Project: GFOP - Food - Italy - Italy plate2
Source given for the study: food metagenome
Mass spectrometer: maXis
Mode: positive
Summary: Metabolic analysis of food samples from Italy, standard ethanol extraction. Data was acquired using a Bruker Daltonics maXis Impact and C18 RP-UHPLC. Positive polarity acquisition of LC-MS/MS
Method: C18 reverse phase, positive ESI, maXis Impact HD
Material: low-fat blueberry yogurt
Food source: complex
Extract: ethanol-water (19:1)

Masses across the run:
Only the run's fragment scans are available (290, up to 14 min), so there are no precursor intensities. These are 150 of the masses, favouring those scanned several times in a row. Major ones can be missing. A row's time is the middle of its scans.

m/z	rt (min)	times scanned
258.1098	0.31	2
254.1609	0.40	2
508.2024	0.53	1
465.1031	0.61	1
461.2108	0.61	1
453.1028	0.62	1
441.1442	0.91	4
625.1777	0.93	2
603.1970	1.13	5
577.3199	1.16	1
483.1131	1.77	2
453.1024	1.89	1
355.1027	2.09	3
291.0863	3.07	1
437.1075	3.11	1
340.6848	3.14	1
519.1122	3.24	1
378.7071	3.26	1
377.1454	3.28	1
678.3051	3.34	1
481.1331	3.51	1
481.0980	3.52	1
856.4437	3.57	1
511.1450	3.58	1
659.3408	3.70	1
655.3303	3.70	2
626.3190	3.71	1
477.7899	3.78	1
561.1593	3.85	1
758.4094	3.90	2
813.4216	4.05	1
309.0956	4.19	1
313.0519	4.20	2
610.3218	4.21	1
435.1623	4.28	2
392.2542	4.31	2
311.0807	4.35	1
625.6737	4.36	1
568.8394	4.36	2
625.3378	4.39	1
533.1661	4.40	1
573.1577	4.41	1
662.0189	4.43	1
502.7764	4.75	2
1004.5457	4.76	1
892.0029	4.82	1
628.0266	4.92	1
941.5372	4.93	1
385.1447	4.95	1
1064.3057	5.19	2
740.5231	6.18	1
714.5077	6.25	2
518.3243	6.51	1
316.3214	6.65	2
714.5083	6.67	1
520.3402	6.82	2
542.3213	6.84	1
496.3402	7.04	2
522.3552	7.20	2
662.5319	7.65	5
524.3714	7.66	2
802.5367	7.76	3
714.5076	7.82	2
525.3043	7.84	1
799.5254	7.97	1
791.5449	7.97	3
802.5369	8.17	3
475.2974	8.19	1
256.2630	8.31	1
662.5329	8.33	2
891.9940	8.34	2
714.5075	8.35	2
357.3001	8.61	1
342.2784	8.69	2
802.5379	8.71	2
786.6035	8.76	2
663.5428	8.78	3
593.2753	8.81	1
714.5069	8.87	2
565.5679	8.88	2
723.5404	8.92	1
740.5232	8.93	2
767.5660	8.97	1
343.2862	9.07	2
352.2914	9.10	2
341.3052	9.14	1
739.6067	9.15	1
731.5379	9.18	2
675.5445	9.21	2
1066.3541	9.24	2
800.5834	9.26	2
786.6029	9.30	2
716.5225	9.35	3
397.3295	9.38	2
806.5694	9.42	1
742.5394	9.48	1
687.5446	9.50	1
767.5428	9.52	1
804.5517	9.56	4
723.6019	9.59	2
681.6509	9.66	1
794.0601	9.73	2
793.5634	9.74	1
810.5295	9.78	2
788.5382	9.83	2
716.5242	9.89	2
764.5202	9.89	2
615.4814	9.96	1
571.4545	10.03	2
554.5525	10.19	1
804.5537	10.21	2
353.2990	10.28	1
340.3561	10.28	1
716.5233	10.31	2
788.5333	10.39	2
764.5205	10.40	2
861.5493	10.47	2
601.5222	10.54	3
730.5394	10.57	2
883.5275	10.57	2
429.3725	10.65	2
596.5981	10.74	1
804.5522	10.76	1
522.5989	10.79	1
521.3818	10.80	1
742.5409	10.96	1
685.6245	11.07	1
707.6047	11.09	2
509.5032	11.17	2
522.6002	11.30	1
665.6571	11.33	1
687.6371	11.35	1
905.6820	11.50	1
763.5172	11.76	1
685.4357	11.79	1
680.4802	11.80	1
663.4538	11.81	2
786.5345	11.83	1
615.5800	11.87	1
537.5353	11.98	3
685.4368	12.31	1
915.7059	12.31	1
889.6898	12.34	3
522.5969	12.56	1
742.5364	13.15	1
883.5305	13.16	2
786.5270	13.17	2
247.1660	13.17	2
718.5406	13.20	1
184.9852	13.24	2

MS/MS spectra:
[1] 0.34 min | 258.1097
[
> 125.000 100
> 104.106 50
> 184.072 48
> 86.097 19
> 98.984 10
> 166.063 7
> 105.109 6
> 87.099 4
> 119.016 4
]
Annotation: C8H20NO6P, seen as [M+H]+. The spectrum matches Glycero-3-phosphocholine, C[N+](C)(C)CCOP(=O)([O-])OCC(O)CO (MSI level 2). Belongs to Lipids and lipid-like molecules > Glycerophospholipids.
Annotated peaks: 86.097 C5H12N+ (C3H9O6P lost); 98.984 H4O4P+ (C8H17NO2 lost); 104.106 C5H14NO+ choline; 125.000 C2H6O4P+ (C6H15NO2 lost); 166.063 C5H13NO3P+ (*P(=O)([O-])OCC[N+](C)(C)C)

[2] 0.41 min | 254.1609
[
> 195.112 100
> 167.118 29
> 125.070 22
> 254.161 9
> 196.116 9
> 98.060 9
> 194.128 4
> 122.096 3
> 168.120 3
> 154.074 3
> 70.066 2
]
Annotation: Tentatively Verpacamide A, NC(N)=NCCCC1NC(=O)C2CCCN2C1=O or a related isomer (C11H19N5O2, [M+H]+). (p = 0.68). Class: Carboxylic acids and derivatives.
Annotated peaks: 98.060 C5H8NO+ (C6H12N4O lost); 125.070 C6H9N2O+ (C5H11N3O lost); 167.118 C9H15N2O+ (C2H5N3O lost); 194.128 C10H16N3O+ (CH4N2O lost); 195.112 C10H15N2O2+ (CH5N3 lost); 254.161 C11H20N5O2+ precursor

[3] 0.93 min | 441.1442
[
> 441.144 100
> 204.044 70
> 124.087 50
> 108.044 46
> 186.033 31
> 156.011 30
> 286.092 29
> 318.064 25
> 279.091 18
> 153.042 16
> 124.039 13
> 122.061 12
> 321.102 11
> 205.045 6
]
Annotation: [M+H]+ of C18H24N4O7S; best candidate, uncertain: Cc1cc(C)nc(NS(=O)(=O)c2ccc(NC3OC(CO)C(O)C(O)C3O)cc2)n1. (p = 0.63). Class: Benzene and substituted derivatives.
Annotated peaks: 108.044 C6H6NO+; 124.039 C6H6NO2+; 124.087 C6H10N3+; 153.042 C7H7NO3+•; 156.011 C6H6NO2S+; 279.091 C12H15N4O2S+ (C6H10O5 lost); 286.092 C12H16NO7+ (C6H9N3S lost); 318.064 C12H16NO7S+ (C6H9N3 lost); 321.102 C14H17N4O3S+ (C4H8O4 lost); 441.144 C18H25N4O7S+ precursor
Ranked candidates for C18H24N4O7S [M+H]+: Cc1cc(C)nc(NS(=O)(=O)c2ccc(NC3OC(CO)C(O)C(O)C3O)cc2)n1: 63%; none of these: 37%

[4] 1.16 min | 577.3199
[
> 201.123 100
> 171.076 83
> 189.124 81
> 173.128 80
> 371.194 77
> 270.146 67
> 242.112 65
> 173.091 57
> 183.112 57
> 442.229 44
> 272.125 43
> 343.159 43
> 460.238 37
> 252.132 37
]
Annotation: [M+H]+ of C24H44N6O10; probably CC(NC(=O)C(NC(=O)C(CO)NC(=O)C(NC(=O)C(N)C(C)C)C(C)O)C(C)O)C(=O)NC(C(=O)O)C(C)C or a near isomer. (p = 0.71). Class: Carboxylic acids and derivatives.
Annotated peaks: 171.076 C7H11N2O3+; 173.091 C7H13N2O3+; 173.128 C8H17N2O2+; 183.112 C9H15N2O2+; 189.124 C8H17N2O3+; 201.123 C9H17N2O3+; 252.132 C10H16N6O2+•; 343.159 C13H27O10+; 371.194 C18H29NO7+•; 442.229 C19H32N5O7+ (C5H13NO3 lost); 460.238 C19H34N5O8+ (C5H11NO2 lost)

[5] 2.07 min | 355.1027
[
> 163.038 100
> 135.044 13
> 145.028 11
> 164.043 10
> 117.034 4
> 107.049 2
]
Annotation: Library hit: Chlorogenic Acid; C16H18O9; [M+H]+; O=C(C=Cc1ccc(O)c(O)c1)OC1CC(O)(C(=O)O)CC(O)C1O. Could also be Cryptochlorogenic acid (O=C(C=Cc1ccc(O)c(O)c1)OC1C(O)CC(O)(C(=O)O)CC1O). Belongs to Organooxygen compounds.
Annotated peaks: 117.034 C8H5O+; 135.044 C8H7O2+; 145.028 C9H5O2+; 163.038 C9H7O3+ (C7H12O6 lost)

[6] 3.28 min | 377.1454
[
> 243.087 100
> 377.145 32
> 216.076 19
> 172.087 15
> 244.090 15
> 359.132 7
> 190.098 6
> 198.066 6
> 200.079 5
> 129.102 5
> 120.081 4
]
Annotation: Formula C17H20N4O6, ion [M+H]+. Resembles Riboflavin (Cc1cc2nc3c(=O)[nH]c(=O)nc-3n(CC(O)C(O)C(O)CO)c2cc1C) but not peak for peak; possibly an isomer. Belongs to Pteridines and derivatives.
Annotated peaks: 172.087 C10H10N3+; 198.066 C11H8N3O+ (C6H13NO5 lost); 243.087 C12H11N4O2+ (C5H10O4 lost); 377.145 C17H21N4O6+ precursor

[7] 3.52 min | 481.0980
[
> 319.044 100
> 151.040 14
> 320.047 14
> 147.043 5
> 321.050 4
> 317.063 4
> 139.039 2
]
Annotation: Tentatively myricetin 4'-O-glucopyranoside, O=c1c(O)c(-c2cc(O)c(OC3OC(CO)C(O)C(O)C3O)c(O)c2)oc2cc(O)cc(O)c12 or a related isomer (C21H20O13, [M+H]+). (p = 0.51). Class: Flavonoids.
Annotated peaks: 147.043 C9H7O2+; 151.040 C8H7O3+; 319.044 C15H11O8+ (C6H10O5 lost)

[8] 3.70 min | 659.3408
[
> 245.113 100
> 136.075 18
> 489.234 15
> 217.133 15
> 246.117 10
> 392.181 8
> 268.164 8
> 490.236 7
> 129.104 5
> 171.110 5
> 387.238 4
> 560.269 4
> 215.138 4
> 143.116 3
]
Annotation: [M+H]+ of C32H46N6O9; probably CC(NC(=O)C(N)C(C)C)C(=O)N1CCCC1C(=O)NC(Cc1ccccc1)C(=O)N1CCCC1C(=O)NC(CCC(=O)O)C(=O)O or a near isomer. (p = 0.78). Class: Carboxylic acids and derivatives.
Annotated peaks: 136.075 C8H10NO+; 217.133 C13H17N2O+; 245.113 C10H17N2O5+; 392.181 C19H26N3O6+; 489.234 C24H33N4O7+ (C8H14N2O2 lost)

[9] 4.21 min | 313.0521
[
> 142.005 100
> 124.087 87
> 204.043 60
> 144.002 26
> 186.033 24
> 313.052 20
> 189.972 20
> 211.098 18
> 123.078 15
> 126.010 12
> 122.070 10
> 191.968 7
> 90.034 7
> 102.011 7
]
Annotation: [M+H]+ of C12H13ClN4O2S; best candidate, uncertain: Cc1cc(C)nc(NS(=O)(=O)c2ccc(N)c(Cl)c2)n1. (p = 0.65). Class: Benzene and substituted derivatives.
Annotated peaks: 90.034 C6H4N+; 102.011 C4H5ClN+; 124.087 C6H10N3+ (C6H4ClNO2S lost); 126.010 C6H5ClN+ (C6H9N3O2S lost); 142.005 C6H5ClNO+ (C6H9N3OS lost); 186.033 C6H8N3O2S+ (C6H6ClN lost); 189.972 C6H5ClNO2S+ (C6H9N3 lost); 211.098 C12H11N4+; 313.052 C12H14ClN4O2S+ precursor
Ranked candidates for C12H13ClN4O2S [M+H]+: Cc1cc(C)nc(NS(=O)(=O)c2ccc(N)c(Cl)c2)n1: 65%; Cc1cc(C)nc(NS(=O)(=O)c2ccc(N)cc2Cl)n1: 5%; none of these: 30%

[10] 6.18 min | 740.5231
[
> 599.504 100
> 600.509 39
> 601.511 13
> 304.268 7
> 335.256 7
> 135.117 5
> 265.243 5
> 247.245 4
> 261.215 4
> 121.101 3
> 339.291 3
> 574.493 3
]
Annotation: Fragments are those of a phosphatidylethanolamine. Mass fits PE 36:4, C41H74NO8P, as [M+H]+.
Annotated peaks: 135.117 C10H15+; 335.256 C21H35O3+; 599.504 C39H67O4+ (C2H8NO4P lost)

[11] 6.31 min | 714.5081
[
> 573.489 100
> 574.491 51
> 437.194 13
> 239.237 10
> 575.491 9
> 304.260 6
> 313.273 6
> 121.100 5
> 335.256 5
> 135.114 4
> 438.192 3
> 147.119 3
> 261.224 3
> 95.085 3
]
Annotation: [M+H]+ of PE 34:3, C39H72NO8P (rule-based lipid annotation).
Annotated peaks: 239.237 C16H31O+; 313.273 C19H37O3+; 573.489 C37H65O4+ (C2H8NO4P lost)

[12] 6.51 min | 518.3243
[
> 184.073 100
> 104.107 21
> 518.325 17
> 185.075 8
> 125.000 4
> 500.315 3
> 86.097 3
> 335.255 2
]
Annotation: LPC 18:3, C26H48NO7P, [M+H]+; lysophosphatidylcholine by its class-specific fragments.
Annotated peaks: 104.107 C5H14NO+; 125.000 C2H6O4P+; 518.325 C26H49NO7P+ precursor

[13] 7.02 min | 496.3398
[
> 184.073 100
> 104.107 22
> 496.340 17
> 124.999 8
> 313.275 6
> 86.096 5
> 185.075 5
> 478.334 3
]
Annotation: [M+H]+ of LPC 16:0, C24H50NO7P (rule-based lipid annotation). Branching and the place of the chain on the backbone are not determined.
Annotated peaks: 86.096 C5H12N+; 104.107 C5H14NO+; 124.999 C2H6O4P+; 496.340 C24H51NO7P+ precursor

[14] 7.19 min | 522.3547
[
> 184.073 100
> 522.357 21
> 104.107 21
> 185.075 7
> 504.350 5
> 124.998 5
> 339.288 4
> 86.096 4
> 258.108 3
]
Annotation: Fragments are those of a lysophosphatidylcholine. Mass fits LPC 18:1, C26H52NO7P, as [M+H]+.
Annotated peaks: 104.107 C5H14NO+; 339.288 C21H39O3+ (C5H14NO4P lost); 522.357 C26H53NO7P+ precursor

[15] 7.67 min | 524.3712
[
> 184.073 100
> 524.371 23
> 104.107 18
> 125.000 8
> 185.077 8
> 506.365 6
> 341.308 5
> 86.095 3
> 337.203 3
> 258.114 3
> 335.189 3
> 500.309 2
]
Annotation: Fragments are those of a lysophosphatidylcholine. Mass fits LPC 18:0, C26H54NO7P, as [M+H]+.
Annotated peaks: 104.107 C5H14NO+; 125.000 C2H6O4P+; 524.371 C26H55NO7P+ precursor

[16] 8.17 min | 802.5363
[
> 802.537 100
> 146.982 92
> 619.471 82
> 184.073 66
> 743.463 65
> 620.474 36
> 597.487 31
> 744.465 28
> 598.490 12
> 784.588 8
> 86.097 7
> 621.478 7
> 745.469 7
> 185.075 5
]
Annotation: [M+Na]+ of PC 36:5, C44H78NO8P. (p = 0.97).
Annotated peaks: 86.097 C5H12N+; 146.982 C2H5NaO4P+; 597.487 C39H65O4+; 743.463 C41H69NaO8P+ (C3H9N lost); 802.537 C44H78NNaO8P+ precursor

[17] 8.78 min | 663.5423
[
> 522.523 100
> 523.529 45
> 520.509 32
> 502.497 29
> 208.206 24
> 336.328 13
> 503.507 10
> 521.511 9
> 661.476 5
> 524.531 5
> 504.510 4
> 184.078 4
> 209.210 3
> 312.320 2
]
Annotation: [M+H]+ of PE-Cer 34:0;O2, C36H75N2O6P. (p = 0.91).
Annotated peaks: 208.206 C14H26N+; 502.497 C34H64NO+; 520.509 C34H66NO2+; 522.523 C34H68NO2+ (C2H8NO4P lost)

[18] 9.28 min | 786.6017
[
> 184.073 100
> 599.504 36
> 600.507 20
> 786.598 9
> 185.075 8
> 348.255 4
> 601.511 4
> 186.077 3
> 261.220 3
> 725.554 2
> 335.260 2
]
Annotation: Fragments are those of a phosphatidylcholine. Mass fits PC 36:2, C44H84NO8P, as [M+H]+.

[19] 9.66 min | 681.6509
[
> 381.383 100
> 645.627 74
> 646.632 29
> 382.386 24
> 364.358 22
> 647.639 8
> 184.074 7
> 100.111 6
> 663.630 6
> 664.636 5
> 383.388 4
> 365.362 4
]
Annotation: Tentatively CCCCCCC(O)CCCCCCCCCCC(=O)NCCCCCCNC(=O)CCCCCCCCCCC(O)CCCCCC or a related isomer (C42H84N2O4, [M+H]+). (p = 0.51). Class: Fatty Acyls.
Annotated peaks: 364.358 C24H46NO+; 381.383 C24H49N2O+; 645.627 C42H81N2O2+ (2 H2O lost)

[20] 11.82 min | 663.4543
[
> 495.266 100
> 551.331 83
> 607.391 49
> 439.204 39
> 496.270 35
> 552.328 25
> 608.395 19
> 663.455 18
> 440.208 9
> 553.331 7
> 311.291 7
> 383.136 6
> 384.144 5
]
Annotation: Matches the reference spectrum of Tris(2,4-di-tert-butylphenyl)phosphate. Formula C42H63O4P, ion [M+H]+, structure CC(C)(C)c1ccc(OP(=O)(Oc2ccc(C(C)(C)C)cc2C(C)(C)C)Oc2ccc(C(C)(C)C)cc2C(C)(C)C)c(C(C)(C)C)c1. Class: Organic acids and derivatives / Organic phosphoric acids and derivatives.
Annotated peaks: 495.266 C30H40O4P+ (C12H24 lost); 607.391 C38H56O4P+ (C4H8 lost); 663.455 C42H64O4P+ precursor

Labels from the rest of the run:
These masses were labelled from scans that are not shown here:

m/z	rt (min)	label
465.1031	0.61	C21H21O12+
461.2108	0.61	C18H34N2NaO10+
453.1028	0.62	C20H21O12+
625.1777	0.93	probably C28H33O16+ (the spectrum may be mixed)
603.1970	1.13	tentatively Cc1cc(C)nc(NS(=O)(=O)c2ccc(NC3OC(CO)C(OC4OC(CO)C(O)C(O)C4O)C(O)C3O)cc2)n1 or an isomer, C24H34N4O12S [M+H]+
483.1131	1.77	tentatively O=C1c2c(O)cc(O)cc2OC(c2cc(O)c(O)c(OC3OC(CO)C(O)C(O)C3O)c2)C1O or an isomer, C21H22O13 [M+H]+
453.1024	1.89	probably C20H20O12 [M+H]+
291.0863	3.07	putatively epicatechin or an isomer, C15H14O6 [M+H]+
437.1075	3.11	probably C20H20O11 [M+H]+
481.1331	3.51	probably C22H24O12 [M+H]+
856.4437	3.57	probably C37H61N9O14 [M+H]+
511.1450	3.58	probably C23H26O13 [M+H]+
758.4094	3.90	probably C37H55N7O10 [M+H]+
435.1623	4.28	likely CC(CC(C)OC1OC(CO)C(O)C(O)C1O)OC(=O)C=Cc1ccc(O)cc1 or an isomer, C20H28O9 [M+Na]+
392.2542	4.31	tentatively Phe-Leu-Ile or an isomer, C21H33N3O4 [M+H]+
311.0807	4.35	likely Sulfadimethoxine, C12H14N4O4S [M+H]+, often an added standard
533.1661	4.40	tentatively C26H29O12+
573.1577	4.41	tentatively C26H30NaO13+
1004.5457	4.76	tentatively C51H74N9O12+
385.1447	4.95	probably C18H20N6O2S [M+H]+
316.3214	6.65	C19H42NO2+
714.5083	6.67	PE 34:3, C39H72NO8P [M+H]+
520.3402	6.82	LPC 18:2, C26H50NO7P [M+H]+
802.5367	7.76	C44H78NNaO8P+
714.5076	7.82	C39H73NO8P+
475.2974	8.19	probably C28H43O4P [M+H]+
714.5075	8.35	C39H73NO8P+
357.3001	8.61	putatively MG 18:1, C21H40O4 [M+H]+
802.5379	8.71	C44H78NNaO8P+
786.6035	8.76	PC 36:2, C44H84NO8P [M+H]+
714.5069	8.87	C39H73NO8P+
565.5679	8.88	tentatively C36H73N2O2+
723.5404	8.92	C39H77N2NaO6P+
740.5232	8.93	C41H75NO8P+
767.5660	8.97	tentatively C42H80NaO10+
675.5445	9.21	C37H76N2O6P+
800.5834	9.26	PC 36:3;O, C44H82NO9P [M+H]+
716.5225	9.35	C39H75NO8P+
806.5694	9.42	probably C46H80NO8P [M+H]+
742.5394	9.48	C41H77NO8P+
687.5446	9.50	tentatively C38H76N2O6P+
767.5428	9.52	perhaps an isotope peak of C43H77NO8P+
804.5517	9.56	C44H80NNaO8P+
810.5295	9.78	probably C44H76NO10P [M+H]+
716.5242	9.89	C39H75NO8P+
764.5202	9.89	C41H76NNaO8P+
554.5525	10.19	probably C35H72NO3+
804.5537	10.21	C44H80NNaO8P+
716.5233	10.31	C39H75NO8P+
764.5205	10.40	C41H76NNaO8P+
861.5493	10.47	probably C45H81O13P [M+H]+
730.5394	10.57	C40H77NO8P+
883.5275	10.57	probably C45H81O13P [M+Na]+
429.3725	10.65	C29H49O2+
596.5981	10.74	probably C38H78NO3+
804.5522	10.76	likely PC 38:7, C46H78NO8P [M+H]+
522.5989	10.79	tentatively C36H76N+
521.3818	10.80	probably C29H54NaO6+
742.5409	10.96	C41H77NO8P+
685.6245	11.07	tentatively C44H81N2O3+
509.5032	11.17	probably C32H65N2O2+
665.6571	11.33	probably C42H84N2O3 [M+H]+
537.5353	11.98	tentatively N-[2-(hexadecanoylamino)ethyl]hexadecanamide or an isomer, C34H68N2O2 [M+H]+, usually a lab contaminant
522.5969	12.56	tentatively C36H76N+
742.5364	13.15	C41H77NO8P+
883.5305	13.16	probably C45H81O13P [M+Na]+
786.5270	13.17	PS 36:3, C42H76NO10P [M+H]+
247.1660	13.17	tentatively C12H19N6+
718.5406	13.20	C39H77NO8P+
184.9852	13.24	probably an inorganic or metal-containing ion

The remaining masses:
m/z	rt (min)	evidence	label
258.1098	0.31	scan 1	putatively Glycero-3-phosphocholine, C8H20NO6P [M+H]+
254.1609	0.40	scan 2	tentatively Verpacamide A or an isomer, C11H19N5O2 [M+H]+
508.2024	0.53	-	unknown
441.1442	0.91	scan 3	tentatively Cc1cc(C)nc(NS(=O)(=O)c2ccc(NC3OC(CO)C(O)C(O)C3O)cc2)n1, C18H24N4O7S [M+H]+
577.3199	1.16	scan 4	likely CC(NC(=O)C(NC(=O)C(CO)NC(=O)C(NC(=O)C(N)C(C)C)C(C)O)C(C)O)C(=O)NC(C(=O)O)C(C)C or an isomer, C24H44N6O10 [M+H]+
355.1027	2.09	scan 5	putatively Chlorogenic Acid or an isomer, C16H18O9 [M+H]+
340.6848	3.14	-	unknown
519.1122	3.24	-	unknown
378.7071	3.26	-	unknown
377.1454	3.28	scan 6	tentatively Riboflavin or an isomer, C17H20N4O6 [M+H]+
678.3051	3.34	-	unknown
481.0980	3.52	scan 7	tentatively myricetin 4'-O-glucopyranoside or an isomer, C21H20O13 [M+H]+
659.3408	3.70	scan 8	likely CC(NC(=O)C(N)C(C)C)C(=O)N1CCCC1C(=O)NC(Cc1ccccc1)C(=O)N1CCCC1C(=O)NC(CCC(=O)O)C(=O)O or an isomer, C32H46N6O9 [M+H]+
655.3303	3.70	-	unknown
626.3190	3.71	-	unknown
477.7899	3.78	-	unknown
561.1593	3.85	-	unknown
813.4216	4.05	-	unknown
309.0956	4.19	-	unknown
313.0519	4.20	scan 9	tentatively Cc1cc(C)nc(NS(=O)(=O)c2ccc(N)c(Cl)c2)n1, C12H13ClN4O2S [M+H]+, often an added standard
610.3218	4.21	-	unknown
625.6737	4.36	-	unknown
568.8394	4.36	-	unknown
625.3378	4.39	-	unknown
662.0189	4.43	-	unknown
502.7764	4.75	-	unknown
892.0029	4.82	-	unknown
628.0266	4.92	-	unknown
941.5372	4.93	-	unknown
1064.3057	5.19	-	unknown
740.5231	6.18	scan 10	PE 36:4, C41H74NO8P [M+H]+
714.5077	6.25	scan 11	PE 34:3, C39H72NO8P [M+H]+
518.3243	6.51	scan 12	LPC 18:3, C26H48NO7P [M+H]+
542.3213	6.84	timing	probably [M+Na]+ of the molecule that gives 520.3402 (LPC 18:2)
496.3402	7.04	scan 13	LPC 16:0, C24H50NO7P [M+H]+
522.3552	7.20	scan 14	LPC 18:1, C26H52NO7P [M+H]+
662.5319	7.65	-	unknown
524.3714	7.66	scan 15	LPC 18:0, C26H54NO7P [M+H]+
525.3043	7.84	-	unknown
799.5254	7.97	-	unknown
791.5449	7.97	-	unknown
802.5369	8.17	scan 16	PC 36:5, C44H78NO8P [M+Na]+
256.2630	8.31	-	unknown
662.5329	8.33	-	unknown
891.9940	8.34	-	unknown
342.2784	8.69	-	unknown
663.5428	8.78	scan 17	PE-Cer 34:0;O2, C36H75N2O6P [M+H]+
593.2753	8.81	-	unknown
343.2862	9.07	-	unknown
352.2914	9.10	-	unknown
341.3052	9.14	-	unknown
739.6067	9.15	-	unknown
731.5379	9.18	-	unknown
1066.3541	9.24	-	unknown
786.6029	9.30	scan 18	PC 36:2, C44H84NO8P [M+H]+
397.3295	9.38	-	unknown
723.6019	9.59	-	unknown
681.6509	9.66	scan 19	tentatively CCCCCCC(O)CCCCCCCCCCC(=O)NCCCCCCNC(=O)CCCCCCCCCCC(O)CCCCCC or an isomer, C42H84N2O4 [M+H]+, usually a lab contaminant
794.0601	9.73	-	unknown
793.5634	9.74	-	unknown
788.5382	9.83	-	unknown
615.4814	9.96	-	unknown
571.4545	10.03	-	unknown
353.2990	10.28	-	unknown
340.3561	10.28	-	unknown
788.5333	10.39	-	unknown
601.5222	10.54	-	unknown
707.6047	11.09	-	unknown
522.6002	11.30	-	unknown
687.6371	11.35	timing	probably [M+Na]+ of the molecule that gives 665.6571 (C42H84N2O3)
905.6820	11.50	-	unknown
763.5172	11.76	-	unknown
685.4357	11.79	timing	probably [M+Na]+ of the molecule that gives 663.4538 (putatively Tris(2,4-di-tert-butylphenyl)phosphate), usually a lab contaminant
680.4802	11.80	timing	probably [M+NH4]+ of the molecule that gives 663.4538 (putatively Tris(2,4-di-tert-butylphenyl)phosphate), usually a lab contaminant
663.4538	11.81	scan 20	putatively Tris(2,4-di-tert-butylphenyl)phosphate, C42H63O4P [M+H]+, usually a lab contaminant
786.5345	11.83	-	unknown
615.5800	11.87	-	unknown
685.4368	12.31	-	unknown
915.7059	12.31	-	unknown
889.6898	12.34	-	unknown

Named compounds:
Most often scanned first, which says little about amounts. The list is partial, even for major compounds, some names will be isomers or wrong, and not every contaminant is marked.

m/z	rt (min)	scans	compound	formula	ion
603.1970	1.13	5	tentatively Cc1cc(C)nc(NS(=O)(=O)c2ccc(NC3OC(CO)C(OC4OC(CO)C(O)C(O)C4O)C(O)C3O)cc2)n1 or an isomer	C24H34N4O12S	[M+H]+
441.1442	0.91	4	tentatively Cc1cc(C)nc(NS(=O)(=O)c2ccc(NC3OC(CO)C(O)C(O)C3O)cc2)n1	C18H24N4O7S	[M+H]+
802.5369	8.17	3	PC 36:5	C44H78NO8P	[M+Na]+
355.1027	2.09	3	putatively Chlorogenic Acid or an isomer	C16H18O9	[M+H]+
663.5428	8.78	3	PE-Cer 34:0;O2	C36H75N2O6P	[M+H]+
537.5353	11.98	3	tentatively N-[2-(hexadecanoylamino)ethyl]hexadecanamide or an isomer, usually a lab contaminant	C34H68N2O2	[M+H]+
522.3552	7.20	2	LPC 18:1	C26H52NO7P	[M+H]+
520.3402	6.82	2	LPC 18:2	C26H50NO7P	[M+H]+
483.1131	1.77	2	tentatively O=C1c2c(O)cc(O)cc2OC(c2cc(O)c(O)c(OC3OC(CO)C(O)C(O)C3O)c2)C1O or an isomer	C21H22O13	[M+H]+
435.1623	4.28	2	likely CC(CC(C)OC1OC(CO)C(O)C(O)C1O)OC(=O)C=Cc1ccc(O)cc1 or an isomer	C20H28O9	[M+Na]+
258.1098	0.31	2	putatively Glycero-3-phosphocholine	C8H20NO6P	[M+H]+
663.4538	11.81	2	putatively Tris(2,4-di-tert-butylphenyl)phosphate, usually a lab contaminant	C42H63O4P	[M+H]+
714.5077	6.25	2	PE 34:3	C39H72NO8P	[M+H]+
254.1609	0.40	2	tentatively Verpacamide A or an isomer	C11H19N5O2	[M+H]+
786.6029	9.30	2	PC 36:2	C44H84NO8P	[M+H]+
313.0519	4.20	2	tentatively Cc1cc(C)nc(NS(=O)(=O)c2ccc(N)c(Cl)c2)n1, often an added standard	C12H13ClN4O2S	[M+H]+
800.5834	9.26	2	PC 36:3;O	C44H82NO9P	[M+H]+
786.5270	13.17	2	PS 36:3	C42H76NO10P	[M+H]+
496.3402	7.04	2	LPC 16:0	C24H50NO7P	[M+H]+
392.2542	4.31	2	tentatively Phe-Leu-Ile or an isomer	C21H33N3O4	[M+H]+
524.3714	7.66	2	LPC 18:0	C26H54NO7P	[M+H]+
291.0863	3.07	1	putatively epicatechin or an isomer	C15H14O6	[M+H]+
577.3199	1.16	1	likely CC(NC(=O)C(NC(=O)C(CO)NC(=O)C(NC(=O)C(N)C(C)C)C(C)O)C(C)O)C(=O)NC(C(=O)O)C(C)C or an isomer	C24H44N6O10	[M+H]+
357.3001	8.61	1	putatively MG 18:1	C21H40O4	[M+H]+
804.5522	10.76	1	likely PC 38:7	C46H78NO8P	[M+H]+
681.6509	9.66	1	tentatively CCCCCCC(O)CCCCCCCCCCC(=O)NCCCCCCNC(=O)CCCCCCCCCCC(O)CCCCCC or an isomer, usually a lab contaminant	C42H84N2O4	[M+H]+
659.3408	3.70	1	likely CC(NC(=O)C(N)C(C)C)C(=O)N1CCCC1C(=O)NC(Cc1ccccc1)C(=O)N1CCCC1C(=O)NC(CCC(=O)O)C(=O)O or an isomer	C32H46N6O9	[M+H]+
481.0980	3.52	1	tentatively myricetin 4'-O-glucopyranoside or an isomer	C21H20O13	[M+H]+
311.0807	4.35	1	likely Sulfadimethoxine, often an added standard	C12H14N4O4S	[M+H]+
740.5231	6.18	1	PE 36:4	C41H74NO8P	[M+H]+
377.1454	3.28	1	tentatively Riboflavin or an isomer	C17H20N4O6	[M+H]+
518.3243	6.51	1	LPC 18:3	C26H48NO7P	[M+H]+